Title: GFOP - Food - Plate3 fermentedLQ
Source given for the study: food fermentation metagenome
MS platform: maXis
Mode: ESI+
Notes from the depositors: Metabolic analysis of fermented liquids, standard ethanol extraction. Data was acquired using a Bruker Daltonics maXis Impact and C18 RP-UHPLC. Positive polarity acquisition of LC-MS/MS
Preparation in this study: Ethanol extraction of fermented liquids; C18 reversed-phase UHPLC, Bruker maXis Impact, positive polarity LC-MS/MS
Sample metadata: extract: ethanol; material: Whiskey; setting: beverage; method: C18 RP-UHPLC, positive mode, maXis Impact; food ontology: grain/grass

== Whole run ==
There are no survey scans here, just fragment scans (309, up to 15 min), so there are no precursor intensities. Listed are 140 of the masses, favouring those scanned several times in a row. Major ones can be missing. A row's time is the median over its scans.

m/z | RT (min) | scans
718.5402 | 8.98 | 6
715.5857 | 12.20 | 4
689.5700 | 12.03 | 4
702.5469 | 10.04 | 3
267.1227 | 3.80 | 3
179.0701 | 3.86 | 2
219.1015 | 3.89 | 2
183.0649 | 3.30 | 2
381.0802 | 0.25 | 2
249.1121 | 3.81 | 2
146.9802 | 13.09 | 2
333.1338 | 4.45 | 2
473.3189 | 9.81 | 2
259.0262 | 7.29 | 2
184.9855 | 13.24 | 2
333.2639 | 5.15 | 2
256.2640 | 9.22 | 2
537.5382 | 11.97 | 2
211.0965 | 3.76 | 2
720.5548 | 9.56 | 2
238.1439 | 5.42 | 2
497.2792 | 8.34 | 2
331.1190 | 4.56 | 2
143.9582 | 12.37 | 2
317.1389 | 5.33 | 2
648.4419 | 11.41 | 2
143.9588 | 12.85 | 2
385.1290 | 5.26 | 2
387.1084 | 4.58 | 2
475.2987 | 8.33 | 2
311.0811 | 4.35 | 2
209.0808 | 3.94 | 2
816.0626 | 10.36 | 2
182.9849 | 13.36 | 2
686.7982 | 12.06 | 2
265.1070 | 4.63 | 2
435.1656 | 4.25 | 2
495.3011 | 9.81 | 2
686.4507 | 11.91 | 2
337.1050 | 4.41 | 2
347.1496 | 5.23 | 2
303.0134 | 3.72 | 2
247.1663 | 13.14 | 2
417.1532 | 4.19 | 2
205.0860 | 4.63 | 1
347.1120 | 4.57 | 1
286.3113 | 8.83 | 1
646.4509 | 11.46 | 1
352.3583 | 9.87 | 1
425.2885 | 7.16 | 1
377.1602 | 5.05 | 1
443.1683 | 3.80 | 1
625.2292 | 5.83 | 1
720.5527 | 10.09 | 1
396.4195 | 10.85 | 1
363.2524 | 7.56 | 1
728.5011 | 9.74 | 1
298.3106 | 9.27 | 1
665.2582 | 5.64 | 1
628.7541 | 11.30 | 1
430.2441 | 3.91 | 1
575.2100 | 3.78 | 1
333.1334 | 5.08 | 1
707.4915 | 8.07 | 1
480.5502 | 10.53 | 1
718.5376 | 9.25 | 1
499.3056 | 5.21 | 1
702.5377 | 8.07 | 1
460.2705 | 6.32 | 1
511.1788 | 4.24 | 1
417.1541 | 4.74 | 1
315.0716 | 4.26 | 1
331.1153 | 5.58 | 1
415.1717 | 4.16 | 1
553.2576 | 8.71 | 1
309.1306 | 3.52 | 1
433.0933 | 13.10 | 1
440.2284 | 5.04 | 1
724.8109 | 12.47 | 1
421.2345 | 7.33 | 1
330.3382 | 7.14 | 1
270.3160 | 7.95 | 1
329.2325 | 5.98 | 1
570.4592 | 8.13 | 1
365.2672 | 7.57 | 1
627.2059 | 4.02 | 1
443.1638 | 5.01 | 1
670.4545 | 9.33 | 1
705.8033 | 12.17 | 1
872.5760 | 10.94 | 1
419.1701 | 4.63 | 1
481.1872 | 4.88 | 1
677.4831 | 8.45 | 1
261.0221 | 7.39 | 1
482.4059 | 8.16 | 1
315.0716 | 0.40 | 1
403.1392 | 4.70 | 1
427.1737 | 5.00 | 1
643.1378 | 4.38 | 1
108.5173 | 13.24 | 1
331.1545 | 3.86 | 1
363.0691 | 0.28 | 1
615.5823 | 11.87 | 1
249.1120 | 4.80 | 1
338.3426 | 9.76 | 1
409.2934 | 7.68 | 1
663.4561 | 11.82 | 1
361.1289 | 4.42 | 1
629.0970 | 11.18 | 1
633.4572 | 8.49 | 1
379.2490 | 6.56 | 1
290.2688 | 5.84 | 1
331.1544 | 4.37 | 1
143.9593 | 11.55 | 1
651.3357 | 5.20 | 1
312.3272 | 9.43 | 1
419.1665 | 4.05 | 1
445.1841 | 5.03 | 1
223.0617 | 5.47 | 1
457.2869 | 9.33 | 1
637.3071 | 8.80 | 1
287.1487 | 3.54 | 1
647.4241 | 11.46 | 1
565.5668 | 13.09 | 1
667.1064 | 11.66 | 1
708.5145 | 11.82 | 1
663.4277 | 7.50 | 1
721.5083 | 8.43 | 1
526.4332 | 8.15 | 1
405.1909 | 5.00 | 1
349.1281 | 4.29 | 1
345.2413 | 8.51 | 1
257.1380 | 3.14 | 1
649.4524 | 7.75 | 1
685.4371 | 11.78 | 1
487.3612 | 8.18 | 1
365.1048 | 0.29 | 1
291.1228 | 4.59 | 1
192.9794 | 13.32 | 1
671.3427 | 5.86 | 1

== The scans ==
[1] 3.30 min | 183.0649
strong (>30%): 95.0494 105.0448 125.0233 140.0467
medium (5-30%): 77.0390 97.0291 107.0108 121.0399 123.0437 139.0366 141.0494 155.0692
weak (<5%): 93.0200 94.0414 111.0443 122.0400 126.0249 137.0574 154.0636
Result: Tentatively Syringaldehyde, COc1cc(C=O)cc(OC)c1O or a related isomer (C9H10O4, [M+H]+). Confidence 0.61. Likely class: Phenols.
Annotated peaks:
- 155.0692: C8H11O3+ (CO lost)
- 125.0233: C6H5O3+ (C3H6O lost)
- 123.0437: C7H7O2+ (C2H4O2 lost)
- 111.0443: C6H7O2+ (C3H4O2 lost)
- 97.0291: C5H5O2+ (C4H6O2 lost)
- 95.0494: C6H7O+ (C3H4O3 lost)
- 77.0390: C6H5+ (C3H6O4 lost)
Possible structures for C9H10O4 [M+H]+ (probability):
- 0.38 Syringaldehyde, COc1cc(C=O)cc(OC)c1O
- 0.62 none of these

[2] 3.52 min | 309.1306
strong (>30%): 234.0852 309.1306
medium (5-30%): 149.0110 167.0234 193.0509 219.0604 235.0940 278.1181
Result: [M+Na]+ of C14H22O6; best candidate, uncertain: COc1cc(CCCO)cc(OC)c1OC(CO)CO. This ion alone may not settle the call. Confidence 0.62.
Annotated peaks:
- 309.1306: precursor
- 235.0940: C11H16NaO4+ (C3H6O2 lost)

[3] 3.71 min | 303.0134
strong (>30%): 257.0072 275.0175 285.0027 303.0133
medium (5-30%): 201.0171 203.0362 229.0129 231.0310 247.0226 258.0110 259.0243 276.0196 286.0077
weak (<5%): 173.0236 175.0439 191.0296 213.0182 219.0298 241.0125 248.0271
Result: Ellagic acid, C14H6O8, [M+H]+, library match (level 2). SMILES O=c1oc2c(O)c(O)cc3c(=O)oc4c(O)c(O)cc1c4c23. Belongs to Phenylpropanoids and polyketides / Tannins.
Annotated peaks:
- 303.0133: precursor
- 275.0175: C13H7O7+ (CO lost)
- 259.0243: C13H7O6+ (CO2 lost)
- 247.0226: C12H7O6+ (C2O2 lost)
- 219.0298: C11H7O5+ (C3O3 lost)

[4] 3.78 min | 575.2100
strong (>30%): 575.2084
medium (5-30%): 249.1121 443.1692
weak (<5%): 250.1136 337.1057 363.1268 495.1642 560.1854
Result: [M+Na]+ of C27H36O12; probably Lyoniside, COc1cc(C2c3c(cc(OC)c(O)c3OC)CC(CO)C2COC2OCC(O)C(O)C2O)cc(OC)c1O or a near isomer. Confidence 0.76. Likely class: Lignan glycosides.
Annotated peaks:
- 575.2084: precursor
- 337.1057: C18H18NaO5+
- 249.1121: C14H17O4+
Possible structures for C27H36O12 [M+Na]+ (probability):
- 0.27 Lyoniside, COc1cc(C2c3c(cc(OC)c(O)c3OC)CC(CO)C2COC2OCC(O)C(O)C2O)cc(OC)c1O
- 0.04 COc1cc(C2c3c(cc(OC)c(OC4OCC(O)C(O)C4O)c3OC)CC(CO)C2CO)cc(OC)c1O
- 0.03 COc1cc(C2c3c(cc(OC)c(O)c3OC)CC(CO)C2COC2OC(CO)C(O)C2O)cc(OC)c1O
- 0.66 none of these

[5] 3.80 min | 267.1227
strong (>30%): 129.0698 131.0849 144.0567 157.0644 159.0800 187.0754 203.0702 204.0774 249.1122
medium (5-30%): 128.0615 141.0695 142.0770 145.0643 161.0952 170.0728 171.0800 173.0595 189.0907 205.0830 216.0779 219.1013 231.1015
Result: Likely formula C14H18O5 ([M+H]+, ion C14H19O5+). Confidence 0.97.
Annotated peaks:
- 249.1122: C14H17O4+ (H2O lost)
- 231.1015: C14H15O3+ (2 H2O lost)
- 219.1013: C13H15O3+ (CH4O2 lost)
- 203.0702: C12H11O3+
- 189.0907: C12H13O2+ (C2H6O3 lost)
- 187.0754: C12H11O2+
- 173.0595: C11H9O2+
- 171.0800: C12H11O+
- 161.0952: C11H13O+ (C3H6O4 lost)
- 159.0800: C11H11O+ (C3H8O4 lost)
- 157.0644: C11H9O+
- 145.0643: C10H9O+ (C4H10O4 lost)
- 141.0695: C11H9+
- 131.0849: C10H11+ (C4H8O5 lost)
- 129.0698: C10H9+ (C4H10O5 lost)

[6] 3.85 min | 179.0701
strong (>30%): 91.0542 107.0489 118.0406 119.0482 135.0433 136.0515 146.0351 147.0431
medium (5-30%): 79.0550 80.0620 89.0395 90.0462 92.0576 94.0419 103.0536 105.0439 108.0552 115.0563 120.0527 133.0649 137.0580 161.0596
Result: Likely formula C10H10O3 ([M+H]+, ion C10H11O3+). Confidence 0.94.
Annotated peaks:
- 161.0596: C10H9O2+ (H2O lost)
- 147.0431: C9H7O2+ (CH4O lost)
- 135.0433: C8H7O2+ (C2H4O lost)
- 133.0649: C9H9O+ (CH2O2 lost)
- 119.0482: C8H7O+ (C2H4O2 lost)
- 107.0489: C7H7O+ (C3H4O2 lost)
- 103.0536: C8H7+ (C2H4O3 lost)
- 91.0542: C7H7+ (C3H4O3 lost)
- 89.0395: C7H5+ (C3H6O3 lost)
- 79.0550: C6H7+ (C4H4O3 lost)
Possible structures for C10H10O3 [M+H]+ (probability):
- 0.15 Coniferyl aldehyde, COc1cc(C=CC=O)ccc1O
- 0.14 3-(3-hydroxy-4-methoxyphenyl)prop-2-enal, COc1ccc(C=CC=O)cc1O
- 0.05 3-(2-hydroxy-3-methoxyphenyl)prop-2-enal, COc1cccc(C=CC=O)c1O
- 0.04 3-(3-hydroxy-2-methoxyphenyl)prop-2-enal, COc1c(O)cccc1C=CC=O
- 0.62 none of these

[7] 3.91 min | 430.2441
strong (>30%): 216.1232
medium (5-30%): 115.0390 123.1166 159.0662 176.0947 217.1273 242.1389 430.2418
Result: Likely COC(=O)CCC(=O)OCCN1C(C)(C)CC(OC(=O)CCC(=O)OC)CC1(C)C (C21H35NO8, [M+H]+). Confidence 0.78. Likely class: Carboxylic acids and derivatives.
Annotated peaks:
- 430.2418: precursor
- 242.1389: C12H20NO4+ (C9H16O4 lost)
- 216.1232: C10H18NO4+
- 159.0662: C7H11O4+
- 123.1166: C9H15+
- 115.0390: C5H7O3+
Possible structures for C21H35NO8 [M+H]+ (probability):
- 0.78 COC(=O)CCC(=O)OCCN1C(C)(C)CC(OC(=O)CCC(=O)OC)CC1(C)C
- 0.22 none of these

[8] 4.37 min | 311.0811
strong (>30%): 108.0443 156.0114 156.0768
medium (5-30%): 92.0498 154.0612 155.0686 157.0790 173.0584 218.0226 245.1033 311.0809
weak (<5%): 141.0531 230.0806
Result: Likely Sulfadimethoxine, COc1cc(NS(=O)(=O)c2ccc(N)cc2)nc(OC)n1 (C12H14N4O4S, [M+H]+). Confidence 0.79. Likely class: Benzene and substituted derivatives.
Annotated peaks:
- 311.0809: precursor
- 245.1033: C12H13N4O2+ (H2O2S lost)
- 218.0226: C6H8N3O4S+ (C6H7N lost)
- 156.0768: C6H10N3O2+ (C6H5NO2S lost)
- 156.0114: C6H6NO2S+ (C6H9N3O2 lost)
- 154.0612: C6H8N3O2+ (C6H7NO2S lost)
- 108.0443: C6H6NO+
- 92.0498: C6H6N+
Possible structures for C12H14N4O4S [M+H]+ (probability):
- 0.79 Sulfadimethoxine, COc1cc(NS(=O)(=O)c2ccc(N)cc2)nc(OC)n1
- 0.09 sulphamoprine, COc1cc(OC)nc(NS(=O)(=O)c2ccc(N)cc2)n1
- 0.05 Sulfadoxine, COc1ncnc(NS(=O)(=O)c2ccc(N)cc2)c1OC
- 0.07 none of these

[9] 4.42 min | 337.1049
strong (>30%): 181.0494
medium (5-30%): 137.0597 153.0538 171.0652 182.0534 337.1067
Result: Likely Diethylene glycol dibenzoate, O=C(OCCOCCOC(=O)c1ccccc1)c1ccccc1 (C18H18O5, [M+Na]+). This ion alone may not settle the call. Confidence 0.73.
Annotated peaks:
- 337.1067: precursor
- 181.0494: C9H9O4+ (C9H9NaO lost)
- 171.0652: C8H11O4+ (C10H7NaO lost)
- 153.0538: C8H9O3+ (C10H9NaO2 lost)
- 137.0597: C8H9O2+

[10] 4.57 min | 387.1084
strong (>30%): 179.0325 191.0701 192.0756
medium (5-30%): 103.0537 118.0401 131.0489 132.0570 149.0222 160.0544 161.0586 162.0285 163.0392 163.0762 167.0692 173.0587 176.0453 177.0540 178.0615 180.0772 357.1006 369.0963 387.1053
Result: [M+H]+, C20H18O8, O=c1ccc2cc3c(cc2o1)OC(c1cc(OC)c(O)c(OC)c1)C(CO)O3, Moluccanin [level 2]. Belongs to Lignans, neolignans and related compounds > Coumarinolignans.
Annotated peaks:
- 387.1053: precursor
- 369.0963: C20H17O7+ (H2O lost)
- 191.0701: C11H11O3+ (C9H8O5 lost)
- 179.0325: C9H7O4+
- 177.0540: C10H9O3+
- 173.0587: C11H9O2+
- 167.0692: C9H11O3+
- 161.0586: C10H9O2+
- 149.0222: C8H5O3+
- 131.0489: C9H7O+
- 103.0537: C8H7+

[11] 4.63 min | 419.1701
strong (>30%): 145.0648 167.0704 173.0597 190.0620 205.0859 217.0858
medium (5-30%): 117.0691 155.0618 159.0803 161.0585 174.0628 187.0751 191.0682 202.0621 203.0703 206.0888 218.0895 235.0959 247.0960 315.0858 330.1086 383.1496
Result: Tentative: syringaresinol (C22H26O8, [M+H]+), COc1cc(C2OCC3C(c4cc(OC)c(O)c(OC)c4)OCC23)cc(OC)c1O, or a close isomer. Belongs to Furanoid lignans.
Annotated peaks:
- 383.1496: C22H23O6+ (2 H2O lost)
- 315.0858: C17H15O6+ (C5H12O2 lost)
- 235.0959: C13H15O4+ (C9H12O4 lost)
- 217.0858: C13H13O3+
- 205.0859: C12H13O3+
- 203.0703: C12H11O3+
- 187.0751: C12H11O2+
- 173.0597: C11H9O2+
- 167.0704: C9H11O3+
- 161.0585: C10H9O2+
- 159.0803: C11H11O+
- 145.0648: C10H9O+
- 117.0691: C9H9+

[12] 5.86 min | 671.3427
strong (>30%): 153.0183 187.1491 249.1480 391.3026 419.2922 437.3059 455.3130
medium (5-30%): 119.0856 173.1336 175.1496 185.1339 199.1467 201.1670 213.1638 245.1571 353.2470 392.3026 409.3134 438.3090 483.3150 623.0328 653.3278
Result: [M+H]+ of C37H50O11; probably CC1(C)CCC2(C(=O)O)CCC3(C)C(=CCC4C5(C)CC(O)C(OC(=O)c6cc(O)c(O)c(O)c6)C(C)(C(=O)O)C5CCC43C)C2C1O or a near isomer. Confidence 0.80.
Annotated peaks:
- 653.3278: C37H49O10+ (H2O lost)
- 455.3130: C29H43O4+
- 437.3059: C29H41O3+
- 419.2922: C29H39O2+
- 353.2470: C24H33O2+
- 249.1480: C15H21O3+
- 213.1638: C16H21+
- 199.1467: C15H19+
- 187.1491: C14H19+
- 185.1339: C14H17+
- 175.1496: C13H19+
- 173.1336: C13H17+
- 153.0183: C7H5O4+
- 119.0856: C9H11+
Possible structures for C37H50O11 [M+H]+ (probability):
- 0.08 CC1(C)CCC2(C(=O)O)CCC3(C)C(=CCC4C5(C)CC(O)C(OC(=O)c6cc(O)c(O)c(O)c6)C(C)(C(=O)O)C5CCC43C)C2C1O
- 0.04 CC1(C)CCC2(C(=O)O)CCC3(C)C(=CCC4C5(C)CC(OC(=O)c6cc(O)c(O)c(O)c6)C(O)C(C)(C(=O)O)C5CCC43C)C2C1O
- 0.88 none of these

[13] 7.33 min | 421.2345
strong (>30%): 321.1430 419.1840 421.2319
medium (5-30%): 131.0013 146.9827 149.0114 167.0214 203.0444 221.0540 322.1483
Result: [M+Na]+ of C18H39O7P: Tri(butoxyethyl)phosphate, CCCCOCCOP(=O)(OCCOCCCC)OCCOCCCC.

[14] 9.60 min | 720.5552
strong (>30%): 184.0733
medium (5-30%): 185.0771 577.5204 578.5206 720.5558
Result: Level 3: PC 31:0 | C39H78NO8P | [M+H]+.
Annotated peaks:
- 720.5558: precursor
- 577.5204: C37H69O4+
- 184.0733: C5H15NO4P+

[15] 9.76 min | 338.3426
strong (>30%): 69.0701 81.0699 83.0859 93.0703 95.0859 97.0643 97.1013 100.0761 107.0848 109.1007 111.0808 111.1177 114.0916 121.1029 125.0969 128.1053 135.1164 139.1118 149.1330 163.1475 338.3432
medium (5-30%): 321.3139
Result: A weak lead: FA 22:1 amide, C22H43NO, [M+H]+. Confidence 0.98.
Annotated peaks:
- 338.3432: precursor
- 321.3139: C22H41O+ (NH3 lost)
- 163.1475: C12H19+
- 149.1330: C11H17+
- 139.1118: C9H15O+ (C13H29N lost)
- 135.1164: C10H15+
- 125.0969: C8H13O+
- 114.0916: C6H12NO+
- 111.1177: C8H15+
- 111.0808: C7H11O+
- 109.1007: C8H13+
- 107.0848: C8H11+
- 100.0761: C5H10NO+
- 97.1013: C7H13+
- 97.0643: C6H9O+
- 95.0859: C7H11+
- 93.0703: C7H9+
- 83.0859: C6H11+
- 81.0699: C6H9+
- 69.0701: C5H9+

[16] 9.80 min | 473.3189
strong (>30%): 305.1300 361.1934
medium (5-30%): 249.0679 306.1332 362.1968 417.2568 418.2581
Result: Likely formula C29H45O3P ([M+H]+, ion C29H46O3P+). Confidence 0.94. Likely class: Benzene and substituted derivatives.
Annotated peaks:
- 417.2568: C25H38O3P+ (C4H8 lost)
- 361.1934: C21H30O3P+ (C8H16 lost)
- 305.1300: C17H22O3P+ (C12H24 lost)
Possible structures for C29H45O3P [M+H]+ (probability):
- 0.25 CC(C)(C)c1ccc(OP(C)(=O)Oc2ccc(C(C)(C)C)cc2C(C)(C)C)c(C(C)(C)C)c1
- 0.14 bis(2,4-ditert-butylphenyl) methyl phosphite, COP(Oc1ccc(C(C)(C)C)cc1C(C)(C)C)Oc1ccc(C(C)(C)C)cc1C(C)(C)C
- 0.11 Cc1cc(C(C)(C)C)c(OP(O)Oc2ccc(C(C)(C)C)cc2C(C)(C)C)c(C(C)(C)C)c1
- 0.50 none of these

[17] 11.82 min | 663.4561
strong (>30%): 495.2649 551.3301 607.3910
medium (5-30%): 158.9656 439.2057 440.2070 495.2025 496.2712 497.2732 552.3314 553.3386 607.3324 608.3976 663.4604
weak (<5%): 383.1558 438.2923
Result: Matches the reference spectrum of Tris(2,4-di-tert-butylphenyl)phosphate. Formula C42H63O4P, ion [M+H]+, structure CC(C)(C)c1ccc(OP(=O)(Oc2ccc(C(C)(C)C)cc2C(C)(C)C)Oc2ccc(C(C)(C)C)cc2C(C)(C)C)c(C(C)(C)C)c1. Compound class: Organic phosphoric acids and derivatives.
Annotated peaks:
- 663.4604: precursor
- 607.3910: C38H56O4P+ (C4H8 lost)
- 551.3301: C34H48O4P+ (C8H16 lost)
- 495.2649: C30H40O4P+ (C12H24 lost)
- 439.2057: C26H32O4P+

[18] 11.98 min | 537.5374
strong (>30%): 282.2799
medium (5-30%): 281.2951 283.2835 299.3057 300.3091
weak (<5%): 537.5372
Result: Tentatively N-[2-(hexadecanoylamino)ethyl]hexadecanamide, CCCCCCCCCCCCCCCC(=O)NCCNC(=O)CCCCCCCCCCCCCCC or a related isomer (C34H68N2O2, [M+H]+). Confidence 0.68. Likely class: Fatty Acyls.
Annotated peaks:
- 537.5372: precursor
- 299.3057: C18H39N2O+
- 282.2799: C18H36NO+
- 281.2951: C18H37N2+

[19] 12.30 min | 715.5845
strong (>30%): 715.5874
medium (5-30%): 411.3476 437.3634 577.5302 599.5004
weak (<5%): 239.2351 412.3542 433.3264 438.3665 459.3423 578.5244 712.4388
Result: Likely formula C43H80O6 ([M+Na]+, ion C43H80NaO6+). Confidence 0.98. Likely class: Glycerolipids.
Annotated peaks:
- 715.5874: precursor
- 599.5004: C37H68NaO4+ (C6H12O2 lost)
- 459.3423: C27H48NaO4+
- 433.3264: C25H46NaO4+
- 239.2351: C16H31O+

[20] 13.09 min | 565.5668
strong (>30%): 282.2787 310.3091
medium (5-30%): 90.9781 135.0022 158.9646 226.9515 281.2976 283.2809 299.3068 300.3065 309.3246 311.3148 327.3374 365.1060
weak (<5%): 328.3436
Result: Tentatively N-[2-(hexadecanoylamino)ethyl]octadecanamide, CCCCCCCCCCCCCCCCCC(=O)NCCNC(=O)CCCCCCCCCCCCCCC or a related isomer (C36H72N2O2, [M+H]+). A better scan would help confirm this. Confidence 0.59.
Annotated peaks:
- 327.3374: C20H43N2O+
- 310.3091: C20H40NO+
- 309.3246: C20H41N2+
- 299.3068: C18H39N2O+
- 282.2787: C18H36NO+

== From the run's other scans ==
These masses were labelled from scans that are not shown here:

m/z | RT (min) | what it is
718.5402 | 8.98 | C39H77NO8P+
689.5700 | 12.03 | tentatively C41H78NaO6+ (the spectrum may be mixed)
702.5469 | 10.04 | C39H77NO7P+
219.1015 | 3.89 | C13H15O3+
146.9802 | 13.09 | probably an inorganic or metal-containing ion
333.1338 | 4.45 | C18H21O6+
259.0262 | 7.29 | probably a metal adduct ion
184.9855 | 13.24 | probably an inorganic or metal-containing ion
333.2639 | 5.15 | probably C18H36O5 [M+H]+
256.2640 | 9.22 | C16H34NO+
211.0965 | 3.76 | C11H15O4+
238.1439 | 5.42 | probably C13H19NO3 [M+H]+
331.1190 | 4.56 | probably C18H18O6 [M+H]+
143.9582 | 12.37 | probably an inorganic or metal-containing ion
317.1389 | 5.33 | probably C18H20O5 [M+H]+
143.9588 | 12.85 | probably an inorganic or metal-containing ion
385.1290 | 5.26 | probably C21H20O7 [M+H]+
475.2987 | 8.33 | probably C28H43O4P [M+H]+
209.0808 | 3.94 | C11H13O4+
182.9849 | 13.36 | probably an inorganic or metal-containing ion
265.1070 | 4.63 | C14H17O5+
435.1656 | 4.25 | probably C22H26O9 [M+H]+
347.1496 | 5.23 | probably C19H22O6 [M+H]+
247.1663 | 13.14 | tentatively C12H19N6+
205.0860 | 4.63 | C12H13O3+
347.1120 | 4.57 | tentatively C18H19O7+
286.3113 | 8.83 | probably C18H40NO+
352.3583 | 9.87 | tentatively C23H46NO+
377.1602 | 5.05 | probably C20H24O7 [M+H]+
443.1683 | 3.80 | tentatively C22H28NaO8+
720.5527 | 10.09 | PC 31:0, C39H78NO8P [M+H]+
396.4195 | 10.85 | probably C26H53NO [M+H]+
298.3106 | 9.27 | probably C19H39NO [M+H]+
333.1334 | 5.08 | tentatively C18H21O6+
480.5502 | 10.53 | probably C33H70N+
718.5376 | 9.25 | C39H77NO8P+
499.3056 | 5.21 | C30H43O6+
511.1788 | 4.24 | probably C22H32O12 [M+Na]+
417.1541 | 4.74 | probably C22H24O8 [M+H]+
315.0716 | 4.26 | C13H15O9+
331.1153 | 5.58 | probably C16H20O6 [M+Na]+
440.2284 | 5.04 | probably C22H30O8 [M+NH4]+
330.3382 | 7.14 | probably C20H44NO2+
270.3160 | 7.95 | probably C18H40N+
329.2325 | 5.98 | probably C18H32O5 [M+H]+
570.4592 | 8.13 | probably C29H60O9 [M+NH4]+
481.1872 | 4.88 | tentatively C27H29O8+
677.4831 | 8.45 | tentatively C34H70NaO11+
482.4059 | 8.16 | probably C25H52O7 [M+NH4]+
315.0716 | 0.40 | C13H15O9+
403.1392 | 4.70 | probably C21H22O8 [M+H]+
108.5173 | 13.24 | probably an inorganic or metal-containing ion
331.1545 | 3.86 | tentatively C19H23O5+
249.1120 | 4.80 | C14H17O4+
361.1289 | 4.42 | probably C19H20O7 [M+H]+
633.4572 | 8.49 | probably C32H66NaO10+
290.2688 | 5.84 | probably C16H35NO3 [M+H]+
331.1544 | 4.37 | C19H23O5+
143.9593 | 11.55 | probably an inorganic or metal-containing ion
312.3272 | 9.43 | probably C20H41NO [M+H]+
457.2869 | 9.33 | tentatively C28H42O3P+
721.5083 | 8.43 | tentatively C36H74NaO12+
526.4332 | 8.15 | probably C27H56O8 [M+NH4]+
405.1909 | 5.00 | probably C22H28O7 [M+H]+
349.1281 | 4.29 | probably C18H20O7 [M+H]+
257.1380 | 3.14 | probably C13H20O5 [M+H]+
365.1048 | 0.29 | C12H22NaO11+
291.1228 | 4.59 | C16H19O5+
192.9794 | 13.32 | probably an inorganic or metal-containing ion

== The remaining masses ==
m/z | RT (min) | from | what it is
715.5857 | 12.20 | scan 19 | probably C43H80O6 [M+Na]+
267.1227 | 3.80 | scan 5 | probably C14H18O5 [M+H]+
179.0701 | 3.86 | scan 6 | probably C10H10O3 [M+H]+
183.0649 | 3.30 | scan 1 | tentatively Syringaldehyde or an isomer, C9H10O4 [M+H]+
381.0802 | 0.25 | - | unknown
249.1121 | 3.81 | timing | probably [M+H-H2O]+ of the molecule that gives 267.1227 (C14H18O5)
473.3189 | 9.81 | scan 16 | probably C29H45O3P [M+H]+
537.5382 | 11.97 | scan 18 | tentatively N-[2-(hexadecanoylamino)ethyl]hexadecanamide or an isomer, C34H68N2O2 [M+H]+, usually a lab contaminant
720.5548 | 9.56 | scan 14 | PC 31:0, C39H78NO8P [M+H]+
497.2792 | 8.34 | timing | probably [M+Na]+ of the molecule that gives 475.2987 (C28H43O4P)
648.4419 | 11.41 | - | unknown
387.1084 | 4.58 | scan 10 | putatively Moluccanin, C20H18O8 [M+H]+
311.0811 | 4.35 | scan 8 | likely Sulfadimethoxine, C12H14N4O4S [M+H]+, often an added standard
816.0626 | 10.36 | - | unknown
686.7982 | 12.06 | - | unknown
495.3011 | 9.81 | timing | probably [M+Na]+ of the molecule that gives 473.3189 (C29H45O3P)
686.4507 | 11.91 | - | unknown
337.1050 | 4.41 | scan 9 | likely Diethylene glycol dibenzoate, C18H18O5 [M+Na]+, usually a lab contaminant
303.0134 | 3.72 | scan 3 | putatively Ellagic acid, C14H6O8 [M+H]+
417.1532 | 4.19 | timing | probably [M+H-H2O]+ of the molecule that gives 435.1656 (C22H26O9)
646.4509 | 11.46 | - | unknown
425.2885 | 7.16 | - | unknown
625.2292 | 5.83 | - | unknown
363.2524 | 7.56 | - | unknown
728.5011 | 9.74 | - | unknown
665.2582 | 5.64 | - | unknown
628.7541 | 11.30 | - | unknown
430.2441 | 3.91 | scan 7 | likely COC(=O)CCC(=O)OCCN1C(C)(C)CC(OC(=O)CCC(=O)OC)CC1(C)C, C21H35NO8 [M+H]+, usually a lab contaminant
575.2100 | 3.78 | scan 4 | likely Lyoniside or an isomer, C27H36O12 [M+Na]+
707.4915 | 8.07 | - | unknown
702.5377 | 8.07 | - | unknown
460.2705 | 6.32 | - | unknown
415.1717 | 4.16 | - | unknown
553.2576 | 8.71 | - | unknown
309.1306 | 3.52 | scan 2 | tentatively COc1cc(CCCO)cc(OC)c1OC(CO)CO, C14H22O6 [M+Na]+
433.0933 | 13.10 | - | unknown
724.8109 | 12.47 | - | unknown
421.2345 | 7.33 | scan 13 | likely Tri(butoxyethyl)phosphate, C18H39O7P [M+Na]+, usually a lab contaminant
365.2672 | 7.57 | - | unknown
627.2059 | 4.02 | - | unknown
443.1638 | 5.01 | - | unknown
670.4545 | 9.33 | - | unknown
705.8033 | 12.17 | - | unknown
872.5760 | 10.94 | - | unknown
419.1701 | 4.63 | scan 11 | tentatively syringaresinol or an isomer, C22H26O8 [M+H]+
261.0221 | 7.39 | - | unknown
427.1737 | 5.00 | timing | probably [M+Na]+ of the molecule that gives 405.1909 (C22H28O7)
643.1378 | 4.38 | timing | probably [2M+Na]+ of the molecule that gives 311.0811 (likely Sulfadimethoxine), often an added standard
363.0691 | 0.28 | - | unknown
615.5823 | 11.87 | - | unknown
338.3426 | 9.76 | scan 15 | tentatively FA 22:1 amide, C22H43NO [M+H]+, usually a lab contaminant
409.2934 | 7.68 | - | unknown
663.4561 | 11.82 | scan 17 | putatively Tris(2,4-di-tert-butylphenyl)phosphate, C42H63O4P [M+H]+, usually a lab contaminant
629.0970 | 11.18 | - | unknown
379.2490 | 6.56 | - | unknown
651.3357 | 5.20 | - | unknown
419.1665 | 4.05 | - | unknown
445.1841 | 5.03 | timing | probably [M+Na]+ of the molecule that gives 440.2284 (C22H30O8)
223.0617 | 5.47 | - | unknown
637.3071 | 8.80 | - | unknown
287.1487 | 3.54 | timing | probably [M+H]+ of the molecule that gives 309.1306 (tentatively COc1cc(CCCO)cc(OC)c1OC(CO)CO)
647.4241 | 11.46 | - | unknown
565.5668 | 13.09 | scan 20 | tentatively N-[2-(hexadecanoylamino)ethyl]octadecanamide or an isomer, C36H72N2O2 [M+H]+, usually a lab contaminant
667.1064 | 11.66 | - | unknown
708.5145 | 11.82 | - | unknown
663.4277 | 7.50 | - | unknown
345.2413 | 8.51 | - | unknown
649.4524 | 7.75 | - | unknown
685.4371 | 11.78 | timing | probably [M+Na]+ of the molecule that gives 663.4561 (putatively Tris(2,4-di-tert-butylphenyl)phosphate), usually a lab contaminant
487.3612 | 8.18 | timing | probably [M+Na]+ of the molecule that gives 482.4059 (C25H52O7)
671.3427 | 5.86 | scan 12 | likely CC1(C)CCC2(C(=O)O)CCC3(C)C(=CCC4C5(C)CC(O)C(OC(=O)c6cc(O)c(O)c(O)c6)C(C)(C(=O)O)C5CCC43C)C2C1O or an isomer, C37H50O11 [M+H]+

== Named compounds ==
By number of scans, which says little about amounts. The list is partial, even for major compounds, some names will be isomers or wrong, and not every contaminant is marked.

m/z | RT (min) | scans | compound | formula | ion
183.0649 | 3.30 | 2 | tentatively Syringaldehyde or an isomer | C9H10O4 | [M+H]+
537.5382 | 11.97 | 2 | tentatively N-[2-(hexadecanoylamino)ethyl]hexadecanamide or an isomer, usually a lab contaminant | C34H68N2O2 | [M+H]+
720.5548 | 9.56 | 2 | PC 31:0 | C39H78NO8P | [M+H]+
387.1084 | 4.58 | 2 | putatively Moluccanin | C20H18O8 | [M+H]+
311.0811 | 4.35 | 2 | likely Sulfadimethoxine, often an added standard | C12H14N4O4S | [M+H]+
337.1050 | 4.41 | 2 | likely Diethylene glycol dibenzoate, usually a lab contaminant | C18H18O5 | [M+Na]+
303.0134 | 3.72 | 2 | putatively Ellagic acid | C14H6O8 | [M+H]+
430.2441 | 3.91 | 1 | likely COC(=O)CCC(=O)OCCN1C(C)(C)CC(OC(=O)CCC(=O)OC)CC1(C)C, usually a lab contaminant | C21H35NO8 | [M+H]+
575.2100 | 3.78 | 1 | likely Lyoniside or an isomer | C27H36O12 | [M+Na]+
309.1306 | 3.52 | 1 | tentatively COc1cc(CCCO)cc(OC)c1OC(CO)CO | C14H22O6 | [M+Na]+
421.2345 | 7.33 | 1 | likely Tri(butoxyethyl)phosphate, usually a lab contaminant | C18H39O7P | [M+Na]+
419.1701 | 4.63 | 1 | tentatively syringaresinol or an isomer | C22H26O8 | [M+H]+
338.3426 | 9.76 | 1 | tentatively FA 22:1 amide, usually a lab contaminant | C22H43NO | [M+H]+
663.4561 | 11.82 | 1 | putatively Tris(2,4-di-tert-butylphenyl)phosphate, usually a lab contaminant | C42H63O4P | [M+H]+
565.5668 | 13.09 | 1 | tentatively N-[2-(hexadecanoylamino)ethyl]octadecanamide or an isomer, usually a lab contaminant | C36H72N2O2 | [M+H]+
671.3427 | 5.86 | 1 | likely CC1(C)CCC2(C(=O)O)CCC3(C)C(=CCC4C5(C)CC(O)C(OC(=O)c6cc(O)c(O)c(O)c6)C(C)(C(=O)O)C5CCC43C)C2C1O or an isomer | C37H50O11 | [M+H]+